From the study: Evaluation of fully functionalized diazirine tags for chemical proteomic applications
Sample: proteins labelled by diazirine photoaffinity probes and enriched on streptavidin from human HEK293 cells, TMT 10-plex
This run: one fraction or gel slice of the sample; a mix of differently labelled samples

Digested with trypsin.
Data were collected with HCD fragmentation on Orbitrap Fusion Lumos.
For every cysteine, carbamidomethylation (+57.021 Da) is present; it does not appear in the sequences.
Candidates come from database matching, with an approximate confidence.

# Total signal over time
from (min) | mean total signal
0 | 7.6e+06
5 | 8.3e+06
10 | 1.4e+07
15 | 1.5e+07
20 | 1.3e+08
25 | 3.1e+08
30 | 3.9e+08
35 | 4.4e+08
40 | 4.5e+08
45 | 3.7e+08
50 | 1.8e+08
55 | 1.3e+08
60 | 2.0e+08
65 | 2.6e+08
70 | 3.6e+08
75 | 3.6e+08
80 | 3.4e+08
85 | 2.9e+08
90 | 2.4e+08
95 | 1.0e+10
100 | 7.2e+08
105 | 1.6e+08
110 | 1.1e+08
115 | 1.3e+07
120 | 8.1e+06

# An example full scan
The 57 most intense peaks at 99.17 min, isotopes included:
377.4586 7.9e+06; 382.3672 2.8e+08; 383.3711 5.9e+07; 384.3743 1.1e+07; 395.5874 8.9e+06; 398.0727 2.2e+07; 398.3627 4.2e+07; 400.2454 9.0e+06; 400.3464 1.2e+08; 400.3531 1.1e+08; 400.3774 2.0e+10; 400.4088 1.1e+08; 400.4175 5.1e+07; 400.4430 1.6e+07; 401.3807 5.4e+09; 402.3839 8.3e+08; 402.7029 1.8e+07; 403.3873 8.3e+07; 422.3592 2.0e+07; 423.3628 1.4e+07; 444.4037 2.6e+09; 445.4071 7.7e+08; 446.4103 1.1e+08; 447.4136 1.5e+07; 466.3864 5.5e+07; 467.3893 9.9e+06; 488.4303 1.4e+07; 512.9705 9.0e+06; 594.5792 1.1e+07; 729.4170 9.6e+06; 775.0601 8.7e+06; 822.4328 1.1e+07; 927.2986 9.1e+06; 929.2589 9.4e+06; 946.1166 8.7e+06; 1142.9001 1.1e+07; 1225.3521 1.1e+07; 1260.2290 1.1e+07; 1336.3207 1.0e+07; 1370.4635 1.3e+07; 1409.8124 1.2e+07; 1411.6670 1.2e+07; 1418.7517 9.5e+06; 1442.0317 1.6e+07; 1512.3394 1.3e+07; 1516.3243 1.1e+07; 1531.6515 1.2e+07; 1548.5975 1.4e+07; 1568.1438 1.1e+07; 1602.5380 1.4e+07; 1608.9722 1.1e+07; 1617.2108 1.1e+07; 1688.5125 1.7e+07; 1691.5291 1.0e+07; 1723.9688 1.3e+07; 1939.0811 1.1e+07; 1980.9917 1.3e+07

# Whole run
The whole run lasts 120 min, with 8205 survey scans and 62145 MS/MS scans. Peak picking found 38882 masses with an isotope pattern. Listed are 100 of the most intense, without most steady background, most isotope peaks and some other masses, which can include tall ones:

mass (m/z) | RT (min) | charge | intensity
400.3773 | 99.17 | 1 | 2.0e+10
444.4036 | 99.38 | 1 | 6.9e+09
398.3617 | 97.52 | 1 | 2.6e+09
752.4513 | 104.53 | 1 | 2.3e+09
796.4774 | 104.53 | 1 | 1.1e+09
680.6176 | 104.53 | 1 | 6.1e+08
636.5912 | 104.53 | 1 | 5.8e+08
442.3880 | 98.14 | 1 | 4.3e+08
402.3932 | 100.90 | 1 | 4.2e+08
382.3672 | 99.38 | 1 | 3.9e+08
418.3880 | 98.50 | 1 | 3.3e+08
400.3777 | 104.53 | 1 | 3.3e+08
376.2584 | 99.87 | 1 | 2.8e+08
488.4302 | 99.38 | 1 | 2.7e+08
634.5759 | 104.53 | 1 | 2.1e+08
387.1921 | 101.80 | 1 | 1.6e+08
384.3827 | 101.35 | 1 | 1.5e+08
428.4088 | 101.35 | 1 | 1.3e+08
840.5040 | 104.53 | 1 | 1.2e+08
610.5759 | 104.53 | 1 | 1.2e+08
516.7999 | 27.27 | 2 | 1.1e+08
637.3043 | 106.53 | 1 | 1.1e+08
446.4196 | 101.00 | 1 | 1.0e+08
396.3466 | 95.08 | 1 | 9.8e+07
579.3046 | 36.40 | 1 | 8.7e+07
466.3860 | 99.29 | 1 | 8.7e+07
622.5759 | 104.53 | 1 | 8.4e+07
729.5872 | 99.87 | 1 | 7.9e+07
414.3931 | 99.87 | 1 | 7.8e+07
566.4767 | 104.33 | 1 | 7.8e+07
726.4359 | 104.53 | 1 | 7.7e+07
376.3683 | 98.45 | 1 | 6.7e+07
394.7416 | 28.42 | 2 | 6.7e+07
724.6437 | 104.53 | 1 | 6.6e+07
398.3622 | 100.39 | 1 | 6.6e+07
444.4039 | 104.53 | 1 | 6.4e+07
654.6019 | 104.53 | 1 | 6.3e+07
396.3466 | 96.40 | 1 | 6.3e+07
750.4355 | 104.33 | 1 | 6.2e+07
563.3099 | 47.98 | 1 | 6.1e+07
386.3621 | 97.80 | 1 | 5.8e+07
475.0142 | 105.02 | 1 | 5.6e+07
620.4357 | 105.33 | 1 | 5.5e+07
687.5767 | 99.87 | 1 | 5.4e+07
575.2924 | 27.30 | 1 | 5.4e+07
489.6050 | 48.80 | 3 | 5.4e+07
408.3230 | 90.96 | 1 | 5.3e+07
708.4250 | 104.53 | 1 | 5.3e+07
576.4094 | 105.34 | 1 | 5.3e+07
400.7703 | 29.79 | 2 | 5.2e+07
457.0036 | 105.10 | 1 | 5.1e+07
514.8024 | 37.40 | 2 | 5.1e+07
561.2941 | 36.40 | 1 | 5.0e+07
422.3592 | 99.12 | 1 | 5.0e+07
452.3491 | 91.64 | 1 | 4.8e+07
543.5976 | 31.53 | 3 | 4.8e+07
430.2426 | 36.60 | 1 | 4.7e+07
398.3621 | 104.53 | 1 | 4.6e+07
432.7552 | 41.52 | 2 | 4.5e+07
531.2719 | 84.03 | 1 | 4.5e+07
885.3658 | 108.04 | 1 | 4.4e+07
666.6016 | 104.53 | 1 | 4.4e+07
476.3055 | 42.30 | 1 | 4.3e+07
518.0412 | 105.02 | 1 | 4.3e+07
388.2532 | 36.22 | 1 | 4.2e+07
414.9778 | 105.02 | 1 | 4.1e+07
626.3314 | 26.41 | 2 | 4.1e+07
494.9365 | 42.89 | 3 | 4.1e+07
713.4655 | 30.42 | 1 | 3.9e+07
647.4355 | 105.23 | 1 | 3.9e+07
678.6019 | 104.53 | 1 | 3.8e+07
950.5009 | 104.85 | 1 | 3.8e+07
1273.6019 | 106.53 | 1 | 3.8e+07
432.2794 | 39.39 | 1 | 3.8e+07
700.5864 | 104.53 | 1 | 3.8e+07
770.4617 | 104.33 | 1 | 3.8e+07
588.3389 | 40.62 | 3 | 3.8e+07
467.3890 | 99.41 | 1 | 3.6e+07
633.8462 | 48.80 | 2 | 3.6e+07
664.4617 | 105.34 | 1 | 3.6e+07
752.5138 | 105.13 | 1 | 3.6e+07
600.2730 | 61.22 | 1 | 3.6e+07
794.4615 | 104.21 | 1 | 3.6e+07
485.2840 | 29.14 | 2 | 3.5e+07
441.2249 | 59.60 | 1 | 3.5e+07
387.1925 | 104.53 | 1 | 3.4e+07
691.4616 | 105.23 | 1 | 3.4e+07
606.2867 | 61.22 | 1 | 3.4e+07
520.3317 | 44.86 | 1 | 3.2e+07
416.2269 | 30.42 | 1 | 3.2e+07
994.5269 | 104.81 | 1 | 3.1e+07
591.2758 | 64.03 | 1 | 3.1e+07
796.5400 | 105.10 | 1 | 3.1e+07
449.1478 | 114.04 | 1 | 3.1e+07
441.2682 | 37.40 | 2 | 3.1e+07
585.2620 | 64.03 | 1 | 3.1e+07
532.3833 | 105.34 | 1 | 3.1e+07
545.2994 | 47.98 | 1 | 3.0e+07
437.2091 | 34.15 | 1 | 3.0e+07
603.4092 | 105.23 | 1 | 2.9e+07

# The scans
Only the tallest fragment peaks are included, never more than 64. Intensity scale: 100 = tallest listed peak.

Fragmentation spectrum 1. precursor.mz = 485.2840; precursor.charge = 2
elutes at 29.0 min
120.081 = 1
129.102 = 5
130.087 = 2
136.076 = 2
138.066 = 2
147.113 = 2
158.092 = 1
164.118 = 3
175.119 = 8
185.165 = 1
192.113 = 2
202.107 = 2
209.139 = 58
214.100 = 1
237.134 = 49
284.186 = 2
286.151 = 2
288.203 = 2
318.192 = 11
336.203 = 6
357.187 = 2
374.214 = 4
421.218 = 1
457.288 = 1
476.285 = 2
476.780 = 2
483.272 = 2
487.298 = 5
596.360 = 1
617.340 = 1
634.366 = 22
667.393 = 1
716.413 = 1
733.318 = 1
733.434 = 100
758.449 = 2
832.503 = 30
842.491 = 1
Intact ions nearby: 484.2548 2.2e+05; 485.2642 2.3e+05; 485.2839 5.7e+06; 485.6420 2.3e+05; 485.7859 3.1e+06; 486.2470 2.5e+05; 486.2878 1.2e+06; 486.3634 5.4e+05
Possible sequences:
- HVVFIAQR [99%]
Peaks accounted for: {"imm(F)": 120.081, "y_1-NH3": 158.092, "y_1": 175.119, "a_2": 209.139, "b_2": 237.134, "y_2-NH3": 286.151, "b_3-H2O": 318.192, "b_3": 336.203, "y_3-NH3": 357.187, "y_3": 374.214, "b_4": 483.272, "y_4": 487.298, "b_5": 596.360, "y_5-NH3": 617.340, "y_5": 634.366, "b_6": 667.393, "y_6-NH3": 716.413, "y_6": 733.434, "y_7": 832.503}

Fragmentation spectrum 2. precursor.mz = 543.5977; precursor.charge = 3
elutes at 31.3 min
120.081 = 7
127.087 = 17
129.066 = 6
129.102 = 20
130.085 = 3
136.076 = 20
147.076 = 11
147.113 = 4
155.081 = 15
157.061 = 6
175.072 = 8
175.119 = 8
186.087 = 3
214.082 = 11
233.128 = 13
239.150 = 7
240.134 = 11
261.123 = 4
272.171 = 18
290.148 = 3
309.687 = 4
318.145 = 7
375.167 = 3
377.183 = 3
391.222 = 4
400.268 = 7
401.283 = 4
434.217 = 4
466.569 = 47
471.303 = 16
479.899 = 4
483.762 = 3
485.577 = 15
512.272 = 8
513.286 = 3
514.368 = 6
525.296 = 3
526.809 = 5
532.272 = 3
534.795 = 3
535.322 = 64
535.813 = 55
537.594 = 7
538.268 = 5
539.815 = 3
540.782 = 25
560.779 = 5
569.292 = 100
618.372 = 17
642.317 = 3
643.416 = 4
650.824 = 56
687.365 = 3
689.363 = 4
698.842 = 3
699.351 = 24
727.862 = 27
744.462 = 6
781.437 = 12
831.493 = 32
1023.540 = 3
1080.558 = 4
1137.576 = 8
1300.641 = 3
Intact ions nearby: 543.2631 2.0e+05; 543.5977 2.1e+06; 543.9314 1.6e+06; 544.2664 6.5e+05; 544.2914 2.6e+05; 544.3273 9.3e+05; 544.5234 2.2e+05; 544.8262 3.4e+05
Possible sequences:
- SSGPYGGGGQYFAKPR [99%]
Peaks accounted for: {"imm(F)": 120.081, "int GP-CO": 127.087, "imm(Y)": 136.076, "a_2": 147.076, "int GP": 155.081, "b_2-H2O": 157.061, "b_2": 175.072, "y_1": 175.119, "int GQ": 186.087, "b_3-H2O": 214.082, "int PY-CO": 233.128, "int PY": 261.123, "y_2": 272.171, "y_5 2+": 309.687, "int GPY": 318.145, "int GPYG": 375.167, "y_6 2+": 391.222, "y_3": 400.268, "y_13 3+": 466.569, "y_4": 471.303, "y_8 2+": 483.762, "y_14 3+": 485.577, "y_9 2+": 512.272, "y_10-NH3 2+": 532.272, "precursor-H2O 3+": 537.594, "y_10 2+": 540.782, "y_11-NH3 2+": 560.779, "y_11 2+": 569.292, "y_5": 618.372, "y_12-NH3 2+": 642.317, "y_12 2+": 650.824, "y_13 2+": 699.351, "y_14 2+": 727.862, "y_6": 781.437, "y_9": 1023.540, "y_10": 1080.558, "y_11": 1137.576, "y_12": 1300.641}

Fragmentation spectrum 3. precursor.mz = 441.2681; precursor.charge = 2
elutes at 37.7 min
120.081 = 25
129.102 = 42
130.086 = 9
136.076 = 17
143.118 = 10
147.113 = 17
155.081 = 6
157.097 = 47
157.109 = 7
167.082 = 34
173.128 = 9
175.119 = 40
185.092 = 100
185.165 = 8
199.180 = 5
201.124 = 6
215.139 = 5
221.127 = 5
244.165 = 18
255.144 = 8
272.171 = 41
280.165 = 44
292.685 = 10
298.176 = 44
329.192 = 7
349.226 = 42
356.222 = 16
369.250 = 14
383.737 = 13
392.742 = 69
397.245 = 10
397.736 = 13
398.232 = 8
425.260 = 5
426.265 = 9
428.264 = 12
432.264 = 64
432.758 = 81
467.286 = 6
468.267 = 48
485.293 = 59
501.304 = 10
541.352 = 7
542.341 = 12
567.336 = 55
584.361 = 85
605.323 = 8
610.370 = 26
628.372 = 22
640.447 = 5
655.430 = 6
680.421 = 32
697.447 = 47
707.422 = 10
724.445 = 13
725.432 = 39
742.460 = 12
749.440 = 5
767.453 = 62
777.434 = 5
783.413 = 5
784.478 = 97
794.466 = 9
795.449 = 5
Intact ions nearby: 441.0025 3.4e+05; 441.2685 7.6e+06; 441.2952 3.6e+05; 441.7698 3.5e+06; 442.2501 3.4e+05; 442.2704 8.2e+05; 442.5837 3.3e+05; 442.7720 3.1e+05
Possible sequences:
- PSIVGRPR [99%]
Peaks accounted for: {"a_2": 157.097, "y_1-H2O": 157.109, "b_2-H2O": 167.082, "int SI-CO": 173.128, "y_1": 175.119, "b_2": 185.092, "int SI": 201.124, "y_2-NH3": 255.144, "y_2": 272.171, "b_3-H2O": 280.165, "y_5 2+": 292.685, "b_3": 298.176, "y_6 2+": 349.226, "a_4": 369.250, "y_7-H2O 2+": 383.737, "y_7 2+": 392.742, "b_4": 397.245, "precursor-H2O 2+": 432.264, "precursor-NH3 2+": 432.758, "y_4-H2O": 467.286, "y_4-NH3": 468.267, "y_4": 485.293, "y_5-NH3": 567.336, "y_5": 584.361, "b_6": 610.370, "y_6-NH3": 680.421, "y_6": 697.447, "b_7": 707.422, "y_7-NH3": 767.453, "y_7": 784.478}

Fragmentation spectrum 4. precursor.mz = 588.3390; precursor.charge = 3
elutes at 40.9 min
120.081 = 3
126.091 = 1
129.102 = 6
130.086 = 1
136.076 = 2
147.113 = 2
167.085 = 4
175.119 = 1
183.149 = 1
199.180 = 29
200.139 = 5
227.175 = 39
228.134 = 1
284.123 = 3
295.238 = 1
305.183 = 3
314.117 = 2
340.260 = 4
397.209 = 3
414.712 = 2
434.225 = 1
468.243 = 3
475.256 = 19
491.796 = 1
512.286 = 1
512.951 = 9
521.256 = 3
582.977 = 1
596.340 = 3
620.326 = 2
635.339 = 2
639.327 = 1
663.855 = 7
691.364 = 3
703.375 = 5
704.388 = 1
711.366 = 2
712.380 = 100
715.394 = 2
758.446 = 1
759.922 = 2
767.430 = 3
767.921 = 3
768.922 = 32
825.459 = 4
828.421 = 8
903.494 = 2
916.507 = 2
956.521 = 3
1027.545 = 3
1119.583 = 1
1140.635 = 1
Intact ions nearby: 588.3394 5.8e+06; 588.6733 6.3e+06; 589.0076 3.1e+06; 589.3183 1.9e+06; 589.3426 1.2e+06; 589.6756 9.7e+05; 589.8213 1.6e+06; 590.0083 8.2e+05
Possible sequences:
- LLLPGELAKHAVSEGTK [99%]
Peaks accounted for: {"y_1-H2O": 129.102, "y_1-NH3": 130.086, "y_1": 147.113, "a_2": 199.180, "int AK": 200.139, "b_2": 227.175, "int PGE": 284.123, "y_3": 305.183, "b_3": 340.260, "int LPGE": 397.209, "y_8 2+": 414.712, "y_4": 434.225, "int PGELA": 468.243, "y_14 3+": 475.256, "y_15 3+": 512.951, "y_5": 521.256, "int PGELAK": 596.340, "y_6": 620.326, "y_12 2+": 635.339, "y_13 2+": 663.855, "y_7": 691.364, "y_14-H2O 2+": 703.375, "y_14 2+": 712.380, "y_15-H2O 2+": 759.922, "y_15 2+": 768.922, "y_16 2+": 825.459, "y_8": 828.421, "y_9": 956.521, "y_10": 1027.545, "y_11": 1140.635}

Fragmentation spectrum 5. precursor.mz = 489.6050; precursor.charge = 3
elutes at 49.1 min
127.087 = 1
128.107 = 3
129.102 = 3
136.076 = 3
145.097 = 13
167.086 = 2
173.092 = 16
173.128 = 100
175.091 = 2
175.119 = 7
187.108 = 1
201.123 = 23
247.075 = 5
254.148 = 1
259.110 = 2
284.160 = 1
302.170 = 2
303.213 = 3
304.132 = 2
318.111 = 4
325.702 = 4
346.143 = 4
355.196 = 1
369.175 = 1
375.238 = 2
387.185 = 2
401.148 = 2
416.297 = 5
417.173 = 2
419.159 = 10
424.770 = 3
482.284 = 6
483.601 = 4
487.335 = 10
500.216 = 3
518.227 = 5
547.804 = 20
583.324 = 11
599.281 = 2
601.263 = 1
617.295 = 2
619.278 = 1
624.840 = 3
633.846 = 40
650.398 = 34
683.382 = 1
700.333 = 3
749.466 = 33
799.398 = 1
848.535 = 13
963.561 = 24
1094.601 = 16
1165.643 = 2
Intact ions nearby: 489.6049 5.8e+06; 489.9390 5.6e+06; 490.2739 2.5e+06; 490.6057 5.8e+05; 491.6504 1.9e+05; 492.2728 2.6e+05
Possible sequences:
- TVTAMDVVYALKR [99%]
Peaks accounted for: {"imm(Y)": 136.076, "int TA-CO": 145.097, "int TA": 173.092, "a_2": 173.128, "y_1": 175.119, "b_2": 201.123, "int MD": 247.075, "b_3-H2O": 284.160, "b_3": 302.170, "y_2": 303.213, "int TAM": 304.132, "int AMD": 318.111, "y_5 2+": 325.702, "int MDV": 346.143, "b_4-H2O": 355.196, "y_6 2+": 375.238, "y_3": 416.297, "int TAMD": 419.159, "y_7 2+": 424.770, "y_8 2+": 482.284, "precursor-H2O 3+": 483.601, "y_4": 487.335, "y_9 2+": 547.804, "y_10 2+": 583.324, "b_6-H2O": 601.263, "b_6": 619.278, "y_11-H2O 2+": 624.840, "y_11 2+": 633.846, "y_5": 650.398, "y_12 2+": 683.382, "b_7-H2O": 700.333, "y_6": 749.466, "b_8-H2O": 799.398, "y_7": 848.535, "y_8": 963.561, "y_9": 1094.601, "y_10": 1165.643}

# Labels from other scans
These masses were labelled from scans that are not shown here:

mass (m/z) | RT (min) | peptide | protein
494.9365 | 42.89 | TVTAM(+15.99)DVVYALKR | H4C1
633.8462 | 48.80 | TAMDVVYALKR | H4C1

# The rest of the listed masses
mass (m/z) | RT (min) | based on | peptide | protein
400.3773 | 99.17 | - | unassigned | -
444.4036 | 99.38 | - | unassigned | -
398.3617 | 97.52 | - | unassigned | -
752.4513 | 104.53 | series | likely a PEG-type polymer or detergent, in a series 44.026 Da apart in neutral mass | -
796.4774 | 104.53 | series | likely a PEG-type polymer or detergent, in a series 44.026 Da apart in neutral mass | -
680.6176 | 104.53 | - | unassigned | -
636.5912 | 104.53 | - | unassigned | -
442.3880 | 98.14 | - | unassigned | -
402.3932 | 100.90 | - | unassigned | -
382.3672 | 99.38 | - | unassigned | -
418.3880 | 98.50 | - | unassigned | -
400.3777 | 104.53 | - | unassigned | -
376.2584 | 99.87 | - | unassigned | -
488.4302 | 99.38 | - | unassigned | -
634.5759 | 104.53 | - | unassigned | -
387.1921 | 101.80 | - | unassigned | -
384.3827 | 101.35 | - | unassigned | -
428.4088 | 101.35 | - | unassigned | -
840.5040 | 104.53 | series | likely a PEG-type polymer or detergent, in a series 44.026 Da apart in neutral mass | -
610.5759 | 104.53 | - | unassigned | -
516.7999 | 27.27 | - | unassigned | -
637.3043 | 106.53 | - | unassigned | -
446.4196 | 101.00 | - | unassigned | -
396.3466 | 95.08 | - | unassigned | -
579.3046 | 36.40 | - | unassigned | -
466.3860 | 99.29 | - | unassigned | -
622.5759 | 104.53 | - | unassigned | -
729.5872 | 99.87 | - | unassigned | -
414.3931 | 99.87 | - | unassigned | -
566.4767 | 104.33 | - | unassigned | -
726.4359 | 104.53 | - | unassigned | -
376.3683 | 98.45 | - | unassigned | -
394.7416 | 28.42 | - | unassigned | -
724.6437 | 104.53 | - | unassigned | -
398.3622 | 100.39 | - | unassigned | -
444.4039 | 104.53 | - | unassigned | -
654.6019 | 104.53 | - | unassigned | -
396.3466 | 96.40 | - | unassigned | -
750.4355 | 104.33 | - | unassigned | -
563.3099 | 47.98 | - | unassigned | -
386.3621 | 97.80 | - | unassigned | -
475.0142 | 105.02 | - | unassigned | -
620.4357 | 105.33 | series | likely a PEG-type polymer or detergent, in a series 44.026 Da apart in neutral mass | -
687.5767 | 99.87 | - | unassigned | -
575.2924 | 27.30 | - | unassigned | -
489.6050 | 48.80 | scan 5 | TVTAMDVVYALKR | H4C1
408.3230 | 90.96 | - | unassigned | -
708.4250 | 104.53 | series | likely a PEG-type polymer or detergent, in a series 44.026 Da apart in neutral mass | -
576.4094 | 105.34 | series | likely a PEG-type polymer or detergent, in a series 44.026 Da apart in neutral mass | -
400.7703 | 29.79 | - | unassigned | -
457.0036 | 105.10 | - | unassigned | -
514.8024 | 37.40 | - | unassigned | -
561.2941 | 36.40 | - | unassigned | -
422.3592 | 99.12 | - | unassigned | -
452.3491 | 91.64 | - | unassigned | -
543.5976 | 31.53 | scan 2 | SSGPYGGGGQYFAKPR | HNRNPA1
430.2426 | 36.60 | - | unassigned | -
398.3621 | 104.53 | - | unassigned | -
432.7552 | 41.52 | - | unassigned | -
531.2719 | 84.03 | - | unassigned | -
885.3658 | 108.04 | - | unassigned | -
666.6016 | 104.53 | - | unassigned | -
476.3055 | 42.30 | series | likely a PEG-type polymer or detergent, in a series 44.026 Da apart in neutral mass | -
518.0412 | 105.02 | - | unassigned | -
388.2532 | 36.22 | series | likely a PEG-type polymer or detergent, in a series 44.026 Da apart in neutral mass | -
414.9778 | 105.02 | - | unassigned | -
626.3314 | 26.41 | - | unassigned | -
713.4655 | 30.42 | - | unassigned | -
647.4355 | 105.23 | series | likely a PEG-type polymer or detergent, in a series 44.026 Da apart in neutral mass | -
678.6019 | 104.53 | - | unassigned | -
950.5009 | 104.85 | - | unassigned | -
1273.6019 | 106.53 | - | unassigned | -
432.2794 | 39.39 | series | likely a PEG-type polymer or detergent, in a series 44.026 Da apart in neutral mass | -
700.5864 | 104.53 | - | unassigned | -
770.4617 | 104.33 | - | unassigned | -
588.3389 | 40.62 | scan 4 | LLLPGELAKHAVSEGTK | H2BC12 (or a close relative)
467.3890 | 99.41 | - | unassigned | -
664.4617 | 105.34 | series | likely a PEG-type polymer or detergent, in a series 44.026 Da apart in neutral mass | -
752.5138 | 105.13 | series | likely a PEG-type polymer or detergent, in a series 44.026 Da apart in neutral mass | -
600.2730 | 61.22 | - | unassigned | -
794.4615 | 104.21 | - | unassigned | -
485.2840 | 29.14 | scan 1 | HVVFIAQR | RPS7
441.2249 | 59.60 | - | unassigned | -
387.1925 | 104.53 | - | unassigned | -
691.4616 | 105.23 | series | likely a PEG-type polymer or detergent, in a series 44.026 Da apart in neutral mass | -
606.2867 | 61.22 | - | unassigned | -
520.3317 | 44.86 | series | likely a PEG-type polymer or detergent, in a series 44.026 Da apart in neutral mass | -
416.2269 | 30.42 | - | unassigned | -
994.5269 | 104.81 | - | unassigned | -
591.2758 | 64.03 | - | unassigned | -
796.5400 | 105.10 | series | likely a PEG-type polymer or detergent, in a series 44.026 Da apart in neutral mass | -
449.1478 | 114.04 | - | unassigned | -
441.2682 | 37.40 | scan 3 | PSIVGRPR | ACTG1 (or a close relative)
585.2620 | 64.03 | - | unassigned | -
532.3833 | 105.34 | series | likely a PEG-type polymer or detergent, in a series 44.026 Da apart in neutral mass | -
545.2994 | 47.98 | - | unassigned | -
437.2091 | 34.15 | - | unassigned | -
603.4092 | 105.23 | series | likely a PEG-type polymer or detergent, in a series 44.026 Da apart in neutral mass | -

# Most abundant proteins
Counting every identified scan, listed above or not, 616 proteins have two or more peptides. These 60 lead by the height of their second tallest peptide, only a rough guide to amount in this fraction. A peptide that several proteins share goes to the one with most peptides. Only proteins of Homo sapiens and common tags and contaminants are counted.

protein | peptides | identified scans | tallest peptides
Histone H4 (H4C1, P62805) | 28 | 109 | 5.4e+07 4.7e+07 3.6e+07
Actin, cytoplasmic 2 (ACTG1, P63261) | 64 | 272 | 4.0e+07 3.1e+07 1.8e+07
Histone H2B type 1-K (H2BC12, O60814) (or a close relative) | 29 | 68 | 3.8e+07 2.6e+07 1.2e+07
Heterogeneous nuclear ribonucleoproteins C1/C2 (HNRNPC, P07910) | 29 | 45 | 2.9e+07 2.1e+07 1.7e+07
Histone H2A type 2-A (H2AC18, Q6FI13) (or a close relative) | 14 | 50 | 6.2e+08 1.7e+07 1.3e+07
Histone H3.2 (H3C15, Q71DI3) | 23 | 46 | 1.7e+07 1.7e+07 1.2e+07
Small ribosomal subunit protein eS7 (RPS7, P62081) | 16 | 26 | 3.5e+07 1.6e+07 3.7e+06
ADP/ATP translocase 2 (SLC25A5, P05141) | 58 | 161 | 2.6e+07 1.3e+07 1.3e+07
ATP synthase peripheral stalk subunit b, mitochondrial (ATP5PB, P24539) | 18 | 24 | 2.3e+07 1.1e+07 3.9e+06
60 kDa heat shock protein, mitochondrial (HSPD1, P10809) | 58 | 98 | 1.8e+07 9.4e+06 5.8e+06
Histone H2B type 1-J (H2BC11, P06899) (or a close relative) | 5 | 10 | 8.0e+06 7.9e+06 5.8e+06
Heterogeneous nuclear ribonucleoprotein A1 (HNRNPA1, P09651) | 34 | 69 | 4.8e+07 7.8e+06 6.4e+06
Heterogeneous nuclear ribonucleoprotein A/B (HNRNPAB, Q99729) | 24 | 41 | 1.9e+07 6.3e+06 4.0e+06
Heat shock 70 kDa protein 1A (HSPA1A, P0DMV8) | 26 | 37 | 7.7e+06 5.4e+06 4.9e+06
ATP synthase F(0) complex subunit e, mitochondrial (ATP5ME, P56385) | 6 | 8 | 5.8e+06 5.4e+06 9.6e+05
Heterogeneous nuclear ribonucleoprotein A3 (HNRNPA3, P51991) | 16 | 25 | 8.9e+06 5.3e+06 3.4e+06
Histone H1.4 (H1-4, P10412) | 24 | 30 | 1.1e+07 4.9e+06 2.8e+06
Malate dehydrogenase, mitochondrial (MDH2, P40926) | 32 | 49 | 5.3e+06 4.8e+06 3.5e+06
Heterogeneous nuclear ribonucleoprotein D0 (HNRNPD, Q14103) | 24 | 38 | 1.1e+07 4.8e+06 3.2e+06
Enoyl-CoA hydratase, mitochondrial (ECHS1, P30084) | 13 | 21 | 5.9e+06 4.7e+06 2.9e+06
Sideroflexin-1 (SFXN1, Q9H9B4) | 9 | 18 | 1.9e+07 4.7e+06 3.1e+06
Heterogeneous nuclear ribonucleoproteins A2/B1 (HNRNPA2B1, P22626) | 26 | 43 | 8.7e+06 4.4e+06 3.7e+06
Tubulin beta chain (TUBB, P07437) | 15 | 31 | 7.2e+06 4.4e+06 3.6e+06
Prohibitin-2 (PHB2, Q99623) | 16 | 20 | 5.2e+06 4.4e+06 2.8e+06
Heterogeneous nuclear ribonucleoprotein M (HNRNPM, P52272) | 15 | 40 | 2.1e+07 4.2e+06 2.0e+06
GTP-binding nuclear protein Ran (RAN, P62826) | 17 | 24 | 8.0e+06 4.1e+06 4.0e+06
Nucleophosmin (NPM1, P06748) | 16 | 22 | 4.6e+06 4.1e+06 2.0e+06
Enhancer of rudimentary homolog (ERH, P84090) | 7 | 11 | 4.0e+06 3.9e+06 3.7e+06
Solute carrier family 25 member 3 (SLC25A3, Q00325) | 25 | 45 | 4.7e+06 3.8e+06 3.7e+06
ATP synthase F(1) complex subunit gamma, mitochondrial (ATP5F1C, P36542) | 17 | 23 | 1.0e+07 3.8e+06 1.6e+06
Thioredoxin-dependent peroxide reductase, mitochondrial (PRDX3, P30048) | 10 | 18 | 7.4e+06 3.8e+06 3.6e+06
Vimentin (VIM, P08670) | 26 | 38 | 3.9e+06 3.5e+06 2.7e+06
Polypyrimidine tract-binding protein 1 (PTBP1, P26599) | 19 | 29 | 3.8e+06 3.5e+06 3.2e+06
Calnexin (CANX, P27824) | 13 | 23 | 3.9e+06 3.5e+06 1.6e+06
Ubiquitin-ribosomal protein eL40 fusion protein (UBA52, P62987) | 9 | 18 | 3.7e+06 3.5e+06 2.3e+06
Peptidyl-prolyl cis-trans isomerase B (PPIB, P23284) | 19 | 36 | 4.0e+06 3.3e+06 2.9e+06
ATP synthase F(0) complex subunit g, mitochondrial (ATP5MG, O75964) | 11 | 15 | 8.5e+06 3.3e+06 7.4e+05
ATP synthase F(0) complex subunit k, mitochondrial (ATP5MK, Q96IX5) | 5 | 6 | 3.5e+06 3.3e+06 1.1e+06
Heterogeneous nuclear ribonucleoprotein D-like (HNRNPDL, O14979) | 15 | 19 | 3.4e+06 3.2e+06 3.2e+06
Prohibitin 1 (PHB1, P35232) | 11 | 15 | 9.9e+06 3.2e+06 2.3e+06
Non-selective voltage-gated ion channel VDAC2 (VDAC2, P45880) | 8 | 11 | 2.0e+07 3.2e+06 8.6e+05
Myosin light polypeptide 6 (MYL6, P60660) | 5 | 6 | 3.5e+06 3.2e+06 2.0e+06
Heat shock cognate 71 kDa protein (HSPA8, P11142) | 19 | 42 | 7.6e+06 3.1e+06 1.9e+06
Spliceosome RNA helicase DDX39B (DDX39B, Q13838) | 14 | 23 | 9.7e+06 3.1e+06 1.9e+06
Protein disulfide-isomerase A3 (PDIA3, P30101) | 18 | 21 | 4.6e+06 3.1e+06 1.8e+06
Membrane-associated progesterone receptor component 1 (PGRMC1, O00264) | 7 | 13 | 5.5e+06 3.1e+06 1.9e+06
Reactive oxygen species modulator 1 (ROMO1, P60602) | 2 | 3 | 4.6e+06 3.1e+06
Heterogeneous nuclear ribonucleoprotein K (HNRNPK, P61978) | 19 | 25 | 7.7e+06 3.0e+06 1.5e+06
Small ribosomal subunit protein uS9 (RPS16, P62249) | 12 | 18 | 7.0e+06 3.0e+06 2.7e+06
Nucleoside diphosphate kinase B (NME2, P22392) | 8 | 13 | 3.6e+06 3.0e+06 1.9e+06
Calreticulin (CALR, P27797) | 21 | 30 | 3.4e+06 2.9e+06 2.5e+06
Aspartate aminotransferase, mitochondrial (GOT2, P00505) | 14 | 18 | 7.0e+06 2.9e+06 1.8e+06
Small ribosomal subunit protein uS2 (RPSA, P08865) | 10 | 14 | 3.7e+06 2.9e+06 2.5e+06
Sterol carrier protein 2 (SCP2, P22307) | 10 | 13 | 3.9e+06 2.9e+06 1.5e+06
Large ribosomal subunit protein eL21 (RPL21, P46778) | 5 | 11 | 3.3e+06 2.9e+06 2.4e+06
Small ribosomal subunit protein eS4, X isoform (RPS4X, P62701) | 12 | 16 | 6.7e+06 2.8e+06 1.8e+06
ATP synthase F(1) complex subunit alpha, mitochondrial (ATP5F1A, P25705) | 33 | 45 | 4.6e+06 2.6e+06 2.5e+06
Endoplasmic reticulum chaperone BiP (HSPA5, P11021) | 14 | 17 | 2.7e+06 2.6e+06 1.8e+06
ATP synthase F(1) complex subunit beta, mitochondrial (ATP5F1B, P06576) | 23 | 33 | 3.0e+06 2.5e+06 2.1e+06
Non-selective voltage-gated ion channel VDAC1 (VDAC1, P21796) | 17 | 26 | 3.1e+07 2.5e+06 2.4e+06